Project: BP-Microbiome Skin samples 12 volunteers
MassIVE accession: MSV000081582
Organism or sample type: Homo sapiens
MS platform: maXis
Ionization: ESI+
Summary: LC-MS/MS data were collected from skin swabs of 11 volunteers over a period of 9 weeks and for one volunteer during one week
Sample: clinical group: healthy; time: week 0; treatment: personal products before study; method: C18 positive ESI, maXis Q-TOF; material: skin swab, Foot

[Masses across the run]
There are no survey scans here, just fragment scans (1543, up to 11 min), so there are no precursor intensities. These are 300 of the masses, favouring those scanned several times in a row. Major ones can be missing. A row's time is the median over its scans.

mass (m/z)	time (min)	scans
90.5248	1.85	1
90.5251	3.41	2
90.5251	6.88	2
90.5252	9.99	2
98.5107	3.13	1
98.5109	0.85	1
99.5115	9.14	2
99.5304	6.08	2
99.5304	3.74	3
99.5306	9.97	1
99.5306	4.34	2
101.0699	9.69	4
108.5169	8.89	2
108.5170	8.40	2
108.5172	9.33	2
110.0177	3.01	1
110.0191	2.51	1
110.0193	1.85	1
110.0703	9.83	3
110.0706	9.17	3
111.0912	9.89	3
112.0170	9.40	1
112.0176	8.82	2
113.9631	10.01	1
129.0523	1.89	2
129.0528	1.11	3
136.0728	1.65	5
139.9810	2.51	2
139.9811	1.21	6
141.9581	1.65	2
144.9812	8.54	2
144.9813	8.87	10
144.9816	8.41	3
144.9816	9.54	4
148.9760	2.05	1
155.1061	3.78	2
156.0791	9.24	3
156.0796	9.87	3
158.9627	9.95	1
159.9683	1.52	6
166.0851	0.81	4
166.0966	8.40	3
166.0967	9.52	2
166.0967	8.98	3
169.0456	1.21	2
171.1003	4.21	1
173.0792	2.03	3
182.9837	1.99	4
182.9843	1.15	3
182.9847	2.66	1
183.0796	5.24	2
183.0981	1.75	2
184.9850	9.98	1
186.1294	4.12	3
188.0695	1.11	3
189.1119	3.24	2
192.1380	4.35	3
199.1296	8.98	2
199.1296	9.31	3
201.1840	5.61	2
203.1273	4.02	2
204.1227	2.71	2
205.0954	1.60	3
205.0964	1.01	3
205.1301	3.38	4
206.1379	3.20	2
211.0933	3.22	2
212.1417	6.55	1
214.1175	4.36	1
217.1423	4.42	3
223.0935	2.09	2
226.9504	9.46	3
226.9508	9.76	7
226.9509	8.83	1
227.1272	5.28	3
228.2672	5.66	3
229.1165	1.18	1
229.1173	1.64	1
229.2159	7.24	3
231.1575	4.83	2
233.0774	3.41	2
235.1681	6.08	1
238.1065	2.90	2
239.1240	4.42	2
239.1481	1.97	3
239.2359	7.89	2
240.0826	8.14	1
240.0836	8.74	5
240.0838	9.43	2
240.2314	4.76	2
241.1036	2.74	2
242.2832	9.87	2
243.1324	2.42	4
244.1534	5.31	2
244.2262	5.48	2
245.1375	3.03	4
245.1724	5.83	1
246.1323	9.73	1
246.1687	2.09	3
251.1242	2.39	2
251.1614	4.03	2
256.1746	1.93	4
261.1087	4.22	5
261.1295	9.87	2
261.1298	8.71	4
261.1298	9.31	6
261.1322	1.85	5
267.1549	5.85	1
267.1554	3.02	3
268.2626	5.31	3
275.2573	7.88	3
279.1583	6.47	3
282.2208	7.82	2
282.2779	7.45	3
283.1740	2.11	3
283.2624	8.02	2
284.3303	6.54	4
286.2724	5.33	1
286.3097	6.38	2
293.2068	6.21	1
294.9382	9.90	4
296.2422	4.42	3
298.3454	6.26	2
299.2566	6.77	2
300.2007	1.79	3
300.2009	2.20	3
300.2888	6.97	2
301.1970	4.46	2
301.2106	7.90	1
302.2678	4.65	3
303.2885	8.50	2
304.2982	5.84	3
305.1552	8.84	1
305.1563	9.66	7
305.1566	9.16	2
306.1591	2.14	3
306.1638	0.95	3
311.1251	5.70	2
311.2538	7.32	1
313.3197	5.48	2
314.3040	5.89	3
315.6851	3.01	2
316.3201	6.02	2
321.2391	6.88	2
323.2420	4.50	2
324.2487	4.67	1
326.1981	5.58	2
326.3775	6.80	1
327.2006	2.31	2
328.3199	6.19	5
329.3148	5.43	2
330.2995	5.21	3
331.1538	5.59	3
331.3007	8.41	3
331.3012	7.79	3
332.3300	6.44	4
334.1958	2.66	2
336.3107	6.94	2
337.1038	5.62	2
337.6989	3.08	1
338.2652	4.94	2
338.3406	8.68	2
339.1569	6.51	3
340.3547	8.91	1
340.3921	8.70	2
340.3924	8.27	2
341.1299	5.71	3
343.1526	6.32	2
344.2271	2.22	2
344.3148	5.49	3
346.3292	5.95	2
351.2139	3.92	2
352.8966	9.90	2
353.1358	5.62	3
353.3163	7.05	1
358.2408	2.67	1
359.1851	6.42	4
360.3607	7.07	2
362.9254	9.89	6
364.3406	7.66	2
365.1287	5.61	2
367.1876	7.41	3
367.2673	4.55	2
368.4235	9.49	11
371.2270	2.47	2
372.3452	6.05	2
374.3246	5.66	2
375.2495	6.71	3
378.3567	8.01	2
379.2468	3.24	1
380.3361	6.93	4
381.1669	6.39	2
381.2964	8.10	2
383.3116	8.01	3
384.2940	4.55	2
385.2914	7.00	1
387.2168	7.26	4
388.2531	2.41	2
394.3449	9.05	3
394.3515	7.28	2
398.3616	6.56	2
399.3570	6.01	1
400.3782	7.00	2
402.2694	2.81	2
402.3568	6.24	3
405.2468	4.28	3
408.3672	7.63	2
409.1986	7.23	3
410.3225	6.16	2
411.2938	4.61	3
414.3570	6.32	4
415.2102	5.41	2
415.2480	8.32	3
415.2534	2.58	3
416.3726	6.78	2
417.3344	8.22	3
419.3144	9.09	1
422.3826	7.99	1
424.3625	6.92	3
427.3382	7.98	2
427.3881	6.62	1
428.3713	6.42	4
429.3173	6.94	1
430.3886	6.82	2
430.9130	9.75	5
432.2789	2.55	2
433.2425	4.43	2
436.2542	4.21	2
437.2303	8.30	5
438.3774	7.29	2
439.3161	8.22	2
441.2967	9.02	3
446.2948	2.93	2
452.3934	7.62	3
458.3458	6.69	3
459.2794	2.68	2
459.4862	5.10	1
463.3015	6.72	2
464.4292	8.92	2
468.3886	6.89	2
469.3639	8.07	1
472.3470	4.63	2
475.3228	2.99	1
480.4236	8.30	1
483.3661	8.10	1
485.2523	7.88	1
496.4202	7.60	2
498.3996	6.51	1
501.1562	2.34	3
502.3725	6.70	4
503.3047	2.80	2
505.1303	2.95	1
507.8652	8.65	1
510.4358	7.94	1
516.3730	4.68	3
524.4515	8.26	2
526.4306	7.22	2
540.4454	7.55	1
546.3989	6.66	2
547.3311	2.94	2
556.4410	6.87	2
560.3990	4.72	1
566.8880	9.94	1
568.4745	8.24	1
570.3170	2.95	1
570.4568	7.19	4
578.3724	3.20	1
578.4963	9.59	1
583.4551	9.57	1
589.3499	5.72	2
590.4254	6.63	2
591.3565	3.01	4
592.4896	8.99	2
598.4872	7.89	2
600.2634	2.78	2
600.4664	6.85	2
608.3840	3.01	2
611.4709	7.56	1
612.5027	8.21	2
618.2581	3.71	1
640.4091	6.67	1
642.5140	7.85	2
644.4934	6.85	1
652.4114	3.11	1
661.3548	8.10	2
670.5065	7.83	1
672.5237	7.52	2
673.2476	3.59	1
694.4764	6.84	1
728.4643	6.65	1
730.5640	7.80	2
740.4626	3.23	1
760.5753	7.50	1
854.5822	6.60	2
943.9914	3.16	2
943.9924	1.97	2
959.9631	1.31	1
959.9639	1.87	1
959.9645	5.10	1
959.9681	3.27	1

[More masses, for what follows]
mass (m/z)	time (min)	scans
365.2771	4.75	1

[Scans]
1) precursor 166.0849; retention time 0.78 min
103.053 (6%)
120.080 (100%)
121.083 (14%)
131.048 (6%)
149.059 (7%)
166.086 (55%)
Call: C9H11NO2, seen as [M+H]+; assigned to Phenylalanine, NC(Cc1ccccc1)C(=O)O. Estimated probability 0.91.
Structure candidates for C9H11NO2 [M+H]+, most likely first:
  Phenylalanine, NC(Cc1ccccc1)C(=O)O 91%
  other 9%

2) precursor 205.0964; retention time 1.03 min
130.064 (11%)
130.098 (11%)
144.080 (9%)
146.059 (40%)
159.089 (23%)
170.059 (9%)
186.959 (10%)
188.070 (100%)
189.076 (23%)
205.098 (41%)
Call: Mass differences fit NH3 to 188.070, CH2O2 to 159.089, C2H5NO2 to 130.064. [M+H]+ of C11H12N2O2, probably Tryptophan, NC(Cc1c[nH]c2ccccc12)C(=O)O. Estimated probability 0.87. Class: Indoles and derivatives. A better scan would help confirm this.
Structure candidates for C11H12N2O2 [M+H]+, most likely first:
  Tryptophan, NC(Cc1c[nH]c2ccccc12)C(=O)O 87%
  other 13%

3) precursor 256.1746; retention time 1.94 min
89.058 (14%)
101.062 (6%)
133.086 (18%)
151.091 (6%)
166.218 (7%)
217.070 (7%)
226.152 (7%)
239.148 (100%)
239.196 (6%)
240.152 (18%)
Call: Mass differences fit NH3 to 239.148. [M+NH4]+ of C10H22O6, probably pentaethylene glycol, OCCOCCOCCOCCOCCO. A better scan would help confirm this. Estimated probability 0.82.
Structure candidates for C10H22O6 [M+NH4]+, most likely first:
  pentaethylene glycol, OCCOCCOCCOCCOCCO 82%
  other 18%

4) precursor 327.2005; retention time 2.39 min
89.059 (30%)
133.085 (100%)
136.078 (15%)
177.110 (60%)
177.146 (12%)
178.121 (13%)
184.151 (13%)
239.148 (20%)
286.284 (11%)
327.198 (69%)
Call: [M+H]+ of C14H30O8; best candidate, uncertain: heptaethylene glycol, OCCOCCOCCOCCOCCOCCOCCO. Estimated probability 0.62.
Structure candidates for C14H30O8 [M+H]+, most likely first:
  heptaethylene glycol, OCCOCCOCCOCCOCCOCCOCCO 62%
  other 38%

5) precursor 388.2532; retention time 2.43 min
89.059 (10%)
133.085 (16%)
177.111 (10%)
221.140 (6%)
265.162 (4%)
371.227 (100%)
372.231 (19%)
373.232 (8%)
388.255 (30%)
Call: Mass differences fit NH3 to 371.227. [M+NH4]+ of C16H34O9, probably Octaethylene glycol, OCCOCCOCCOCCOCCOCCOCCOCCO. Estimated probability 0.87.
Structure candidates for C16H34O9 [M+NH4]+, most likely first:
  Octaethylene glycol, OCCOCCOCCOCCOCCOCCOCCOCCO 87%
  other 13%

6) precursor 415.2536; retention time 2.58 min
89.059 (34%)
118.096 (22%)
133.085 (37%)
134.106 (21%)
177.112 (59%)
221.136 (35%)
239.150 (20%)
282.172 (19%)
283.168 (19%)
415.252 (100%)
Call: [M+H]+ of C18H38O10, probably Nonaethylene glycol, OCCOCCOCCOCCOCCOCCOCCOCCOCCO. Much of the strong signal is not assigned to this ion.

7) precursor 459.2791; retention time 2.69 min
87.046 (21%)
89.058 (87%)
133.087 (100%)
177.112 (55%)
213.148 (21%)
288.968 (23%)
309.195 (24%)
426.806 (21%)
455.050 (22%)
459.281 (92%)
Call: [M+H]+ of C20H42O11, probably decaethylene glycol, OCCOCCOCCOCCOCCOCCOCCOCCOCCOCCO. Much of the strong signal is not assigned to this ion.

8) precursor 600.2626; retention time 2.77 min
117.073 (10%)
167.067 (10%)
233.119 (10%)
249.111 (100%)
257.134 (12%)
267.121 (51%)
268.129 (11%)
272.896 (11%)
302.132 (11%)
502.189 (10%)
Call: [M+NH4]+ of C28H38O13; probably Lyoniresinol 9'-glucoside, COc1cc(C2c3c(cc(OC)c(O)c3OC)CC(CO)C2COC2OC(CO)C(O)C(O)C2O)cc(OC)c1O or a near isomer. Estimated probability 0.90.
Structure candidates for C28H38O13 [M+NH4]+, most likely first:
  Lyoniresinol 9'-glucoside, COc1cc(C2c3c(cc(OC)c(O)c3OC)CC(CO)C2COC2OC(CO)C(O)C(O)C2O)cc(OC)c1O 32%
  Lyoniresinol 9-glucoside, COc1cc(C2c3c(cc(OC)c(O)c3OC)CC(COC3OC(CO)C(O)C(O)C3O)C2CO)cc(OC)c1O 19%
  COc1cc(C2c3c(cc(OC)c(OC)c3O)CC(COC3OC(CO)C(O)C(O)C3O)C2CO)cc(O)c1OC 5%
  COc1cc(C2c3c(cc(OC)c(OC)c3O)CC(CO)C2COC2OC(CO)C(O)C(O)C2O)cc(OC)c1O 4%
  other 40%

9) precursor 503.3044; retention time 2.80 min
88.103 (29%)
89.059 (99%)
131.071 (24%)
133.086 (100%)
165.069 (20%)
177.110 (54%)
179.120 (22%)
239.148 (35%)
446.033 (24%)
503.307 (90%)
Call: [M+H]+ of C22H46O12, probably undecaethylene glycol, OCCOCCOCCOCCOCCOCCOCCOCCOCCOCCOCCO.

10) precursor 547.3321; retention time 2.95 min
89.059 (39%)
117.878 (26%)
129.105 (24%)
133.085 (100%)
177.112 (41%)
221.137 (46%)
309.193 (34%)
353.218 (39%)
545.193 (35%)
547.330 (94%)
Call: [M+H]+ of C24H50O13, probably dodecaethylene glycol, OCCOCCOCCOCCOCCOCCOCCOCCOCCOCCOCCOCCO.

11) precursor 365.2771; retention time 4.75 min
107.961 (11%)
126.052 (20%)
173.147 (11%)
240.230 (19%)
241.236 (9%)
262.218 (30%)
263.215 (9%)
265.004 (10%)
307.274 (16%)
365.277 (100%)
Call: Lauramidopropyl betaine, CCCCCCCCCCCC(=O)NCCC[N+](C)(C)CC(=O)[O-] or a close isomer (C19H38N2O3, [M+Na]+).

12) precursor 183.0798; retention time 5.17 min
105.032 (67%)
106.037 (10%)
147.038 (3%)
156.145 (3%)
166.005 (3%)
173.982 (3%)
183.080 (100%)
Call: Mass differences fit C6H6 to 105.032. [M+H]+ of C13H10O, probably Benzophenone, O=C(c1ccccc1)c1ccccc1. A better scan would help confirm this. Estimated probability 0.87.
Structure candidates for C13H10O [M+H]+, most likely first:
  Benzophenone, O=C(c1ccccc1)c1ccccc1 87%
  other 13%

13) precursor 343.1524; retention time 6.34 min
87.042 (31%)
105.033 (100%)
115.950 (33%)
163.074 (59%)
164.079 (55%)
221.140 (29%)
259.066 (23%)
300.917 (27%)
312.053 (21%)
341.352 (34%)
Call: [M+H]+ of C20H22O5; probably Di(propylene glycol) dibenzoate, CC(COCC(C)OC(=O)c1ccccc1)OC(=O)c1ccccc1 or a near isomer. Much of the strong signal is not assigned to this ion.

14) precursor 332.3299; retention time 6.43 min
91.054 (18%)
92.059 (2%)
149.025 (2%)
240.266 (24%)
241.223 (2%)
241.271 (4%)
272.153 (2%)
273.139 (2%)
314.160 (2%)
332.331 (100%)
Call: Benzyl-dimethyl-tetradecylammonium, CCCCCCCCCCCCCC[N+](C)(C)Cc1ccccc1 or a close isomer (C23H42N, [M]+). A better scan would help confirm this. Estimated probability 0.91.
Structure candidates, most likely first:
  Benzyl-dimethyl-tetradecylammonium, CCCCCCCCCCCCCC[N+](C)(C)Cc1ccccc1 as [M]+ 39%
  N-benzylhexadecan-1-amine, CCCCCCCCCCCCCCCCNCc1ccccc1 as [M+H]+ 4%
  Piptamine(antibiotic), CCCCCCCCCCCCCCCN(C)Cc1ccccc1 as [M+H]+ 3%
  other 54%

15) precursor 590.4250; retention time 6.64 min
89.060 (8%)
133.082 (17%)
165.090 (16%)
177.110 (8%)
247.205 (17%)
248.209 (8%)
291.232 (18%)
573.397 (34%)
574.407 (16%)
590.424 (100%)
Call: Mass differences fit NH3 to 573.397. [M+NH4]+ of C31H56O9, probably CCCCCCCCCc1ccc(OCCOCCOCCOCCOCCOCCOCCOCCO)cc1. Estimated probability 0.71.
Structure candidates for C31H56O9 [M+NH4]+, most likely first:
  CCCCCCCCCc1ccc(OCCOCCOCCOCCOCCOCCOCCOCCO)cc1 71%
  other 29%

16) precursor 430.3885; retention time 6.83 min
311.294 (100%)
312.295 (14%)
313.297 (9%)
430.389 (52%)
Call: [M]+ of C25H52NO4; a weak lead is bis(2-hydroxyethyl)-methyl-(2-octadecanoyloxyethyl)azanium, CCCCCCCCCCCCCCCCCC(=O)OCC[N+](C)(CCO)CCO or something close to it. Estimated probability 0.58.

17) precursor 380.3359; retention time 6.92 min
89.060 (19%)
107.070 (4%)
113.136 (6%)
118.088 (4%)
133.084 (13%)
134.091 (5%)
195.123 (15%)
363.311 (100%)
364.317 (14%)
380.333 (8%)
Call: Mass differences fit NH3 to 363.311. [M+NH4]+ of C20H42O5; probably 3,6,9,12-Tetraoxatetracosan-1-ol, CCCCCCCCCCCCOCCOCCOCCOCCO or a near isomer. A better scan would help confirm this. Estimated probability 0.77.

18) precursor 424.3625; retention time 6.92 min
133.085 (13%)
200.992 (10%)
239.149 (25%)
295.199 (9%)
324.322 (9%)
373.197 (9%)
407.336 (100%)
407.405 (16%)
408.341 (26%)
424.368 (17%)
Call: Mass differences fit NH3 to 407.336. [M+NH4]+ of C22H46O6; probably Laureth-5, CCCCCCCCCCCCOCCOCCOCCOCCOCCO or a near isomer. Estimated probability 0.83.

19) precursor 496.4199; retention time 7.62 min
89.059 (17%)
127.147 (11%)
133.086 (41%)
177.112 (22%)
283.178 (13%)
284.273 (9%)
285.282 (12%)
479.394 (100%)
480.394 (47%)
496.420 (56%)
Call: Mass differences fit NH3 to 479.394. [M+NH4]+ of C26H54O7; a weak lead is 3,6,9,12,15,18-Hexaoxadotriacontan-1-ol, CCCCCCCCCCCCCCOCCOCCOCCOCCOCCOCCO or something close to it. Estimated probability 0.60.

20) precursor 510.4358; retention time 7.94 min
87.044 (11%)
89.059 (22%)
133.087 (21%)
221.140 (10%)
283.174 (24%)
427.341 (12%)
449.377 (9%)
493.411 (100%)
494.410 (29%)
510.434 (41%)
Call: Mass differences fit NH3 to 493.411. [M+NH4]+ of C27H56O7; a weak lead is CCCCCCCCCCCCCCCOCCOCCOCCOCCOCCOCCO or something close to it. Estimated probability 0.57.

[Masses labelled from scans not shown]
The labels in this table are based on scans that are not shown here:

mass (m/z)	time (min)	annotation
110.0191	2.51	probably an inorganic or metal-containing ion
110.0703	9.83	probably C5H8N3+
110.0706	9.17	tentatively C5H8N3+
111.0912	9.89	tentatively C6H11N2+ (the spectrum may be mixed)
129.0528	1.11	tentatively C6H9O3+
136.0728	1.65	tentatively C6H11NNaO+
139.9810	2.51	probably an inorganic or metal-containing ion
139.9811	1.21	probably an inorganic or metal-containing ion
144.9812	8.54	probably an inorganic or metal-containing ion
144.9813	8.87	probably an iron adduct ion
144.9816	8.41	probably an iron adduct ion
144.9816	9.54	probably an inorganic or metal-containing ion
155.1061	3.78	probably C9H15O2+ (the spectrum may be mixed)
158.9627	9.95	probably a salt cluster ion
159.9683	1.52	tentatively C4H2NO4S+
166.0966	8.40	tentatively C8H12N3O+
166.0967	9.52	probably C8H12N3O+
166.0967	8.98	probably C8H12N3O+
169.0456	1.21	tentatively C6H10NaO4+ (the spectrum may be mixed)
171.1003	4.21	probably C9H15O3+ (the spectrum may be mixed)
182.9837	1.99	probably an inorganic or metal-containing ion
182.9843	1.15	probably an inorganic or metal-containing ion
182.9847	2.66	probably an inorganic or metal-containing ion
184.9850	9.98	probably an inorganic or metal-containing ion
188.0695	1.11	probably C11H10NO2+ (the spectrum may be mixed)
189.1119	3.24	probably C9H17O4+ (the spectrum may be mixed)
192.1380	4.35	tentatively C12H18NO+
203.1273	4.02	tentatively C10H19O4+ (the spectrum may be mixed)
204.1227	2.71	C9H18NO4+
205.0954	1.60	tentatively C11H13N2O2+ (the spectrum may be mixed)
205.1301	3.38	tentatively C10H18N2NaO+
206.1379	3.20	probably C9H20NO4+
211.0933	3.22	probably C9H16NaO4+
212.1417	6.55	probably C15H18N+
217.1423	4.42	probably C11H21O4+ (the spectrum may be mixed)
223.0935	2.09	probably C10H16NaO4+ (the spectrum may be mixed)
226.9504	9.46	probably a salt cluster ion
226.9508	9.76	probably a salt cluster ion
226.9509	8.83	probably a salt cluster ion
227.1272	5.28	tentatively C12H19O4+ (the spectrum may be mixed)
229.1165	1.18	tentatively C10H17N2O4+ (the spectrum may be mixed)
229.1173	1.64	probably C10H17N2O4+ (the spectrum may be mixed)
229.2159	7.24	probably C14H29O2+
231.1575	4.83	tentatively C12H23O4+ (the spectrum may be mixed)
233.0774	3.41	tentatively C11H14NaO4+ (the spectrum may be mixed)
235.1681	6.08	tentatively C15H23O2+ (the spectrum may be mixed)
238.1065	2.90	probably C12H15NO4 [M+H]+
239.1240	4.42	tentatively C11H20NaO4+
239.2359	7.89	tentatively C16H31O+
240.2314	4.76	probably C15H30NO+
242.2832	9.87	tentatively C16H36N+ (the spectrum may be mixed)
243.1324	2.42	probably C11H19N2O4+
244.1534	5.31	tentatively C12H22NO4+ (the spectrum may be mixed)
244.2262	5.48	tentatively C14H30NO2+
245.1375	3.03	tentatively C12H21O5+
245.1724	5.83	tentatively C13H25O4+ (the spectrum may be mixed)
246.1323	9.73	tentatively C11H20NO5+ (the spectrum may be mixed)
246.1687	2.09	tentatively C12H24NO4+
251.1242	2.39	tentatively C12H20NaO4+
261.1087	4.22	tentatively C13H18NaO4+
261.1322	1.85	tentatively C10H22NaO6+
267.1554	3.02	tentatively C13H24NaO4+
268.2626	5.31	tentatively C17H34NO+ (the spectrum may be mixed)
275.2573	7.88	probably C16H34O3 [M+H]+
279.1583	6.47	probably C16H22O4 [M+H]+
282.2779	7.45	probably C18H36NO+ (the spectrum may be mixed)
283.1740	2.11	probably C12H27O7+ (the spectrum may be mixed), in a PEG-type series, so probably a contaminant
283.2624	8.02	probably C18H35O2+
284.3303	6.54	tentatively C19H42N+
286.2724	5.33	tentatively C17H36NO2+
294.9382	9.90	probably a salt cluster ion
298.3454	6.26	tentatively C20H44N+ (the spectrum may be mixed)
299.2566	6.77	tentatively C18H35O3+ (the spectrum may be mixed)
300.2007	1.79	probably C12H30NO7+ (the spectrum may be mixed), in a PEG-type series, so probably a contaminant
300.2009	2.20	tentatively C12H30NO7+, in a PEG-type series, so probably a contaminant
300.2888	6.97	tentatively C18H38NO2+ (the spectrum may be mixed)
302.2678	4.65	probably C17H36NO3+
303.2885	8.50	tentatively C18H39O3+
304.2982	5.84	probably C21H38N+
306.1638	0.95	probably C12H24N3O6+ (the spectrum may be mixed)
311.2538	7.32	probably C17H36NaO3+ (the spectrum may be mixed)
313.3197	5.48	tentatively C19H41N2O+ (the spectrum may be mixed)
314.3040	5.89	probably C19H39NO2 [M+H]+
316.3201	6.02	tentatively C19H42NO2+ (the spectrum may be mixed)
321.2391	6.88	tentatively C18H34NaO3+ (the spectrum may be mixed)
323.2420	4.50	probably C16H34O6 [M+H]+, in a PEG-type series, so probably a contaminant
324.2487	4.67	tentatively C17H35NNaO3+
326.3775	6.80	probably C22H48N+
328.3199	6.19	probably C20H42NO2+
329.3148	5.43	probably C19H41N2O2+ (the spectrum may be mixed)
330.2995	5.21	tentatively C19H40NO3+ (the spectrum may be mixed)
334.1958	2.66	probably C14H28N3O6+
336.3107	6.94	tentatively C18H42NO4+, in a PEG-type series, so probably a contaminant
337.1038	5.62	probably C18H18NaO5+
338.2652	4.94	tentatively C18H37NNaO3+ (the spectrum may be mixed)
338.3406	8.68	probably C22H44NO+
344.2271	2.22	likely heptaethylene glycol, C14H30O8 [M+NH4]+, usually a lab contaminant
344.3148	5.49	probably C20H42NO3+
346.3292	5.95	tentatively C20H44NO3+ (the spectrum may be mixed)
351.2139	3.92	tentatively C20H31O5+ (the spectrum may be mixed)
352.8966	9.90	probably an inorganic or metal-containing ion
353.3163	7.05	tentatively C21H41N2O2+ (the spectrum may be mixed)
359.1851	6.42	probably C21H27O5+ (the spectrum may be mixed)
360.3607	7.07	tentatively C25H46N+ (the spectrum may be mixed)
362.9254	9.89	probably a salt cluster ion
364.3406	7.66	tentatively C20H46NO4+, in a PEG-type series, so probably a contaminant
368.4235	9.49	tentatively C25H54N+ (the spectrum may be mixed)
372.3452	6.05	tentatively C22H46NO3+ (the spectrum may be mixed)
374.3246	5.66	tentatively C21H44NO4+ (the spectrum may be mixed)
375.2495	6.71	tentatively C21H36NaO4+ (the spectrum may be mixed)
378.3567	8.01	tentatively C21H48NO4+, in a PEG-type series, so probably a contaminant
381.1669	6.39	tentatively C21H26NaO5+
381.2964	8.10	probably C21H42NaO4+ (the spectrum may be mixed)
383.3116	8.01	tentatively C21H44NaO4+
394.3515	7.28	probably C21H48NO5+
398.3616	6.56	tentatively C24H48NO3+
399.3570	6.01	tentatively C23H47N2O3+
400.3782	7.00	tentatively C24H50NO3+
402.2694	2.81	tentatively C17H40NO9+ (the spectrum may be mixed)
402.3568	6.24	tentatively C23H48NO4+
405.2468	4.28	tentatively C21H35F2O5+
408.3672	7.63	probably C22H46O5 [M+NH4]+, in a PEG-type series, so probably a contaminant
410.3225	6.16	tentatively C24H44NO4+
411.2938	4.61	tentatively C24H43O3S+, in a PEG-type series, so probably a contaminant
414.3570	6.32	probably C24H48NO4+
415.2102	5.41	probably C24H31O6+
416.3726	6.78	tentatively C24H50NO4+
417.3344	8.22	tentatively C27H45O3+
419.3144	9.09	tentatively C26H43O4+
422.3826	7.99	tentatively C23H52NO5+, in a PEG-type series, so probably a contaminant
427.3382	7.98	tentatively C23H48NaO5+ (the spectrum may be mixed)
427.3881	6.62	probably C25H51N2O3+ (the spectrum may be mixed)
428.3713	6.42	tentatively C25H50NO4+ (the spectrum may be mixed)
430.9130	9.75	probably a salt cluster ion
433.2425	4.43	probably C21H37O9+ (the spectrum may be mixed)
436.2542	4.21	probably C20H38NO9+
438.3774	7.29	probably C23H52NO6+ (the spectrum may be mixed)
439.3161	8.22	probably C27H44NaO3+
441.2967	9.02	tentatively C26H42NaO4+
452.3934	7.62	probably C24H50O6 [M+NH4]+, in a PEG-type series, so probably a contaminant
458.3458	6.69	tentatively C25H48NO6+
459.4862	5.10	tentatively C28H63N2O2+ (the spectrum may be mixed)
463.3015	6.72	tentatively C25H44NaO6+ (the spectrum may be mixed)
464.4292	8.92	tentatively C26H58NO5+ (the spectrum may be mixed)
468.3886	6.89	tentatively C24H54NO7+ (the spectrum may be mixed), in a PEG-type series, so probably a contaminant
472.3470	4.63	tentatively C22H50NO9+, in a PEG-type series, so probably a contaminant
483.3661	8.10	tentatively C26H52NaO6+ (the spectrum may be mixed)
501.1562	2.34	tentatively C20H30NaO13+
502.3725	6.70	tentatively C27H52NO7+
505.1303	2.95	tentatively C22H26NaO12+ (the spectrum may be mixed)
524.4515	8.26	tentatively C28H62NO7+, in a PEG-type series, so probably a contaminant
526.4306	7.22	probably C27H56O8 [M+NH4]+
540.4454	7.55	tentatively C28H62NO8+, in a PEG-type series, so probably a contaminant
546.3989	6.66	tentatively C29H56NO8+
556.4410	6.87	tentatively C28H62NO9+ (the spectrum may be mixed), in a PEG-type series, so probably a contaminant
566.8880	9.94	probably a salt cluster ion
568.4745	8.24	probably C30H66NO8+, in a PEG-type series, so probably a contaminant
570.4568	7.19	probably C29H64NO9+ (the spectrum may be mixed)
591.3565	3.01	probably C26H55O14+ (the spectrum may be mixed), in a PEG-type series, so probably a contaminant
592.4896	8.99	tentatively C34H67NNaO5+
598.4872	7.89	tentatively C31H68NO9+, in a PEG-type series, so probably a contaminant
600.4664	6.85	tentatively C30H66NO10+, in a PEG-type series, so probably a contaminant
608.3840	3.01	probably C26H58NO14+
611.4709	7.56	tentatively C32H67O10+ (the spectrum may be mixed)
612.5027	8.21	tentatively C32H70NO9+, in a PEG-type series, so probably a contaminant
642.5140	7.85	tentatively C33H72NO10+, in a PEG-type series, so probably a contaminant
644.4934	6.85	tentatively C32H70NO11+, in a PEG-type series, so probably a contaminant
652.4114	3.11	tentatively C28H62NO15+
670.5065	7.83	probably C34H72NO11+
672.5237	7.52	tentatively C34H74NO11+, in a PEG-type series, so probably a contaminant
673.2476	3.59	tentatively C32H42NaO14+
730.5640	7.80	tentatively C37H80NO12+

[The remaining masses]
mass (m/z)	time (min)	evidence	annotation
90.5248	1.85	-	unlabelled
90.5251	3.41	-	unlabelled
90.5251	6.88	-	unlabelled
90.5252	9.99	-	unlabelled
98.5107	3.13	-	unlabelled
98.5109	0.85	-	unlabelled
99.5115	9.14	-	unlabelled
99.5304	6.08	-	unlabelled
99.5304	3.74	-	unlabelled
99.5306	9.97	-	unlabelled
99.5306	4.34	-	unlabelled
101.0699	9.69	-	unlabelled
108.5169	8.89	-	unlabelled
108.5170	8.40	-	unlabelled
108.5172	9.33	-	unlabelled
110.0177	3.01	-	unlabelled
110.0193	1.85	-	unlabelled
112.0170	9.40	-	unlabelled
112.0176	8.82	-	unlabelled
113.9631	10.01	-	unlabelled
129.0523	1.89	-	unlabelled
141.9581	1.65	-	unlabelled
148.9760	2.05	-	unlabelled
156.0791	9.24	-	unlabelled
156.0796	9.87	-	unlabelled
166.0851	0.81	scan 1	Phenylalanine, C9H11NO2 [M+H]+
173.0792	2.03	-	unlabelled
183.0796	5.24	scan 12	likely Benzophenone, C13H10O [M+H]+, usually a lab contaminant
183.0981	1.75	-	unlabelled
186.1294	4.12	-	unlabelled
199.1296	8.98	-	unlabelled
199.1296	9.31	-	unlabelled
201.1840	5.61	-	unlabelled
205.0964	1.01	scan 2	likely Tryptophan, C11H12N2O2 [M+H]+
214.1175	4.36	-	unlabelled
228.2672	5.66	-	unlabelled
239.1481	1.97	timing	probably [M+H]+ of the molecule that gives 256.1746 (likely pentaethylene glycol), usually a lab contaminant
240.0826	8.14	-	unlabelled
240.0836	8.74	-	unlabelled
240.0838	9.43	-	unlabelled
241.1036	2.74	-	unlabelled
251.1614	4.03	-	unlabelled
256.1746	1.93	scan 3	likely pentaethylene glycol, C10H22O6 [M+NH4]+, usually a lab contaminant
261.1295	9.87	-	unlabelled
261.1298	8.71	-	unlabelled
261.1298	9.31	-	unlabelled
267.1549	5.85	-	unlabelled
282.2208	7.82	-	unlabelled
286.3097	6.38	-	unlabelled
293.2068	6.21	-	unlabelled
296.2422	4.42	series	probably a PEG-type polymer or detergent, in a series 44.026 Da apart in neutral mass
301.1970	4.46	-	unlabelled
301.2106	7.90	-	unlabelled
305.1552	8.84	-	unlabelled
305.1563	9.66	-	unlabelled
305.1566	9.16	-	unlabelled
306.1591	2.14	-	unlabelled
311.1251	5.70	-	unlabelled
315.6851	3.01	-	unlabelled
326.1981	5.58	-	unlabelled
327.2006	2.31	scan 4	tentatively heptaethylene glycol, C14H30O8 [M+H]+, usually a lab contaminant
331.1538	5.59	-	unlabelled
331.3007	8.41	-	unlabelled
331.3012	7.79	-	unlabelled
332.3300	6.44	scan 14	likely Benzyl-dimethyl-tetradecylammonium or an isomer, C23H42N [M]+, usually a lab contaminant
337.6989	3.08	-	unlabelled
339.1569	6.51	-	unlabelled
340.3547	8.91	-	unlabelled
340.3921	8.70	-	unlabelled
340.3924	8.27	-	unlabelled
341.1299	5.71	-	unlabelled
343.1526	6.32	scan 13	likely Di(propylene glycol) dibenzoate or an isomer, C20H22O5 [M+H]+ (the spectrum may be mixed), usually a lab contaminant
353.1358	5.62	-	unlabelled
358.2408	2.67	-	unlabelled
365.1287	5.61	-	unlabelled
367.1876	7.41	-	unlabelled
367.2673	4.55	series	probably a PEG-type polymer or detergent, in a series 44.026 Da apart in neutral mass
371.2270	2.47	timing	probably [M+H]+ of the molecule that gives 388.2531 (likely Octaethylene glycol), usually a lab contaminant
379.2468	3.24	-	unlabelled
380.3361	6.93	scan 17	likely 3,6,9,12-Tetraoxatetracosan-1-ol or an isomer, C20H42O5 [M+NH4]+, usually a lab contaminant
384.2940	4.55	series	probably a PEG-type polymer or detergent, in a series 44.026 Da apart in neutral mass
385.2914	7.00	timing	probably [M+Na]+ of the molecule that gives 380.3361 (likely 3,6,9,12-Tetraoxatetracosan-1-ol or an isomer), usually a lab contaminant
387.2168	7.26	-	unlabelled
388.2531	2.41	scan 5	likely Octaethylene glycol, C16H34O9 [M+NH4]+, usually a lab contaminant
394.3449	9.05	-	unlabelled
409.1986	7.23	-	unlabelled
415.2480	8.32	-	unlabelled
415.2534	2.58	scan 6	likely Nonaethylene glycol, C18H38O10 [M+H]+ (the spectrum may be mixed), usually a lab contaminant
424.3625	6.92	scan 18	likely Laureth-5 or an isomer, C22H46O6 [M+NH4]+, usually a lab contaminant
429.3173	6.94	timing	probably [M+Na]+ of the molecule that gives 424.3625 (likely Laureth-5 or an isomer), usually a lab contaminant
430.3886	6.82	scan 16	tentatively bis(2-hydroxyethyl)-methyl-(2-octadecanoyloxyethyl)azanium or an isomer, C25H52NO4 [M]+, usually a lab contaminant
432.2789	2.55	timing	probably [M+NH4]+ of the molecule that gives 415.2534 (likely Nonaethylene glycol), usually a lab contaminant
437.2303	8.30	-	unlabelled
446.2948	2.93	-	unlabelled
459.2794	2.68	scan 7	likely decaethylene glycol, C20H42O11 [M+H]+ (the spectrum may be mixed), usually a lab contaminant
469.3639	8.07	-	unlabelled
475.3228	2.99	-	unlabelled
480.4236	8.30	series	probably a PEG-type polymer or detergent, in a series 44.026 Da apart in neutral mass
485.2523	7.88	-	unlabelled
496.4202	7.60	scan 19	tentatively 3,6,9,12,15,18-Hexaoxadotriacontan-1-ol or an isomer, C26H54O7 [M+NH4]+, usually a lab contaminant
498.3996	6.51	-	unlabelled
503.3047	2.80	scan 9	likely undecaethylene glycol, C22H46O12 [M+H]+, usually a lab contaminant
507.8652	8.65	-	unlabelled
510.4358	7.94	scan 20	tentatively CCCCCCCCCCCCCCCOCCOCCOCCOCCOCCOCCO or an isomer, C27H56O7 [M+NH4]+, usually a lab contaminant
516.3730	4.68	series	probably a PEG-type polymer or detergent, in a series 44.026 Da apart in neutral mass
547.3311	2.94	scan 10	likely dodecaethylene glycol, C24H50O13 [M+H]+, usually a lab contaminant
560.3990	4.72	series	probably a PEG-type polymer or detergent, in a series 44.026 Da apart in neutral mass
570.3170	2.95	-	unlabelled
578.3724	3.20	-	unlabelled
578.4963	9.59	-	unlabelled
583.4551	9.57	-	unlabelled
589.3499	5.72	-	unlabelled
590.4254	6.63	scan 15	likely CCCCCCCCCc1ccc(OCCOCCOCCOCCOCCOCCOCCOCCO)cc1, C31H56O9 [M+NH4]+, usually a lab contaminant
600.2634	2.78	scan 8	likely Lyoniresinol 9'-glucoside or an isomer, C28H38O13 [M+NH4]+
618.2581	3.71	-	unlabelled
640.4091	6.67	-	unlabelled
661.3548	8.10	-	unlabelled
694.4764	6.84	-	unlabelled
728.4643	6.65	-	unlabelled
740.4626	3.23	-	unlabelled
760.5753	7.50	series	probably a PEG-type polymer or detergent, in a series 44.026 Da apart in neutral mass
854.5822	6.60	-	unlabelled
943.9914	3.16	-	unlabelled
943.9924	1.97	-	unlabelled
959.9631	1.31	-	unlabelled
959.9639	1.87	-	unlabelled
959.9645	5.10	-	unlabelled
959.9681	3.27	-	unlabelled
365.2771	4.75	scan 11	likely Lauramidopropyl betaine or an isomer, C19H38N2O3 [M+Na]+, usually a lab contaminant

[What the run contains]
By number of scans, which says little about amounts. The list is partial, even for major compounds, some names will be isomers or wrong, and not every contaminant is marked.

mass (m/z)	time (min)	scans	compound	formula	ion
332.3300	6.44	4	likely Benzyl-dimethyl-tetradecylammonium or an isomer, usually a lab contaminant	C23H42N	[M]+
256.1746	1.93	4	likely pentaethylene glycol, usually a lab contaminant	C10H22O6	[M+NH4]+
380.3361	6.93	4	likely 3,6,9,12-Tetraoxatetracosan-1-ol or an isomer, usually a lab contaminant	C20H42O5	[M+NH4]+
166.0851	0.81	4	Phenylalanine	C9H11NO2	[M+H]+
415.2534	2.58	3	likely Nonaethylene glycol (the spectrum may be mixed), usually a lab contaminant	C18H38O10	[M+H]+
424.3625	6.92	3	likely Laureth-5 or an isomer, usually a lab contaminant	C22H46O6	[M+NH4]+
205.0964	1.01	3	likely Tryptophan	C11H12N2O2	[M+H]+
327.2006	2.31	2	tentatively heptaethylene glycol, usually a lab contaminant	C14H30O8	[M+H]+
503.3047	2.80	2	likely undecaethylene glycol, usually a lab contaminant	C22H46O12	[M+H]+
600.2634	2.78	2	likely Lyoniresinol 9'-glucoside or an isomer	C28H38O13	[M+NH4]+
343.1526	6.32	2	likely Di(propylene glycol) dibenzoate or an isomer (the spectrum may be mixed), usually a lab contaminant	C20H22O5	[M+H]+
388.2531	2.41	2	likely Octaethylene glycol, usually a lab contaminant	C16H34O9	[M+NH4]+
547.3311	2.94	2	likely dodecaethylene glycol, usually a lab contaminant	C24H50O13	[M+H]+
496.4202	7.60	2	tentatively 3,6,9,12,15,18-Hexaoxadotriacontan-1-ol or an isomer, usually a lab contaminant	C26H54O7	[M+NH4]+
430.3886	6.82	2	tentatively bis(2-hydroxyethyl)-methyl-(2-octadecanoyloxyethyl)azanium or an isomer, usually a lab contaminant	C25H52NO4	[M]+
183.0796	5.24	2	likely Benzophenone, usually a lab contaminant	C13H10O	[M+H]+
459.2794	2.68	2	likely decaethylene glycol (the spectrum may be mixed), usually a lab contaminant	C20H42O11	[M+H]+
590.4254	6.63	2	likely CCCCCCCCCc1ccc(OCCOCCOCCOCCOCCOCCOCCOCCO)cc1, usually a lab contaminant	C31H56O9	[M+NH4]+
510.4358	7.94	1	tentatively CCCCCCCCCCCCCCCOCCOCCOCCOCCOCCOCCO or an isomer, usually a lab contaminant	C27H56O7	[M+NH4]+
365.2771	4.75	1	likely Lauramidopropyl betaine or an isomer, usually a lab contaminant	C19H38N2O3	[M+Na]+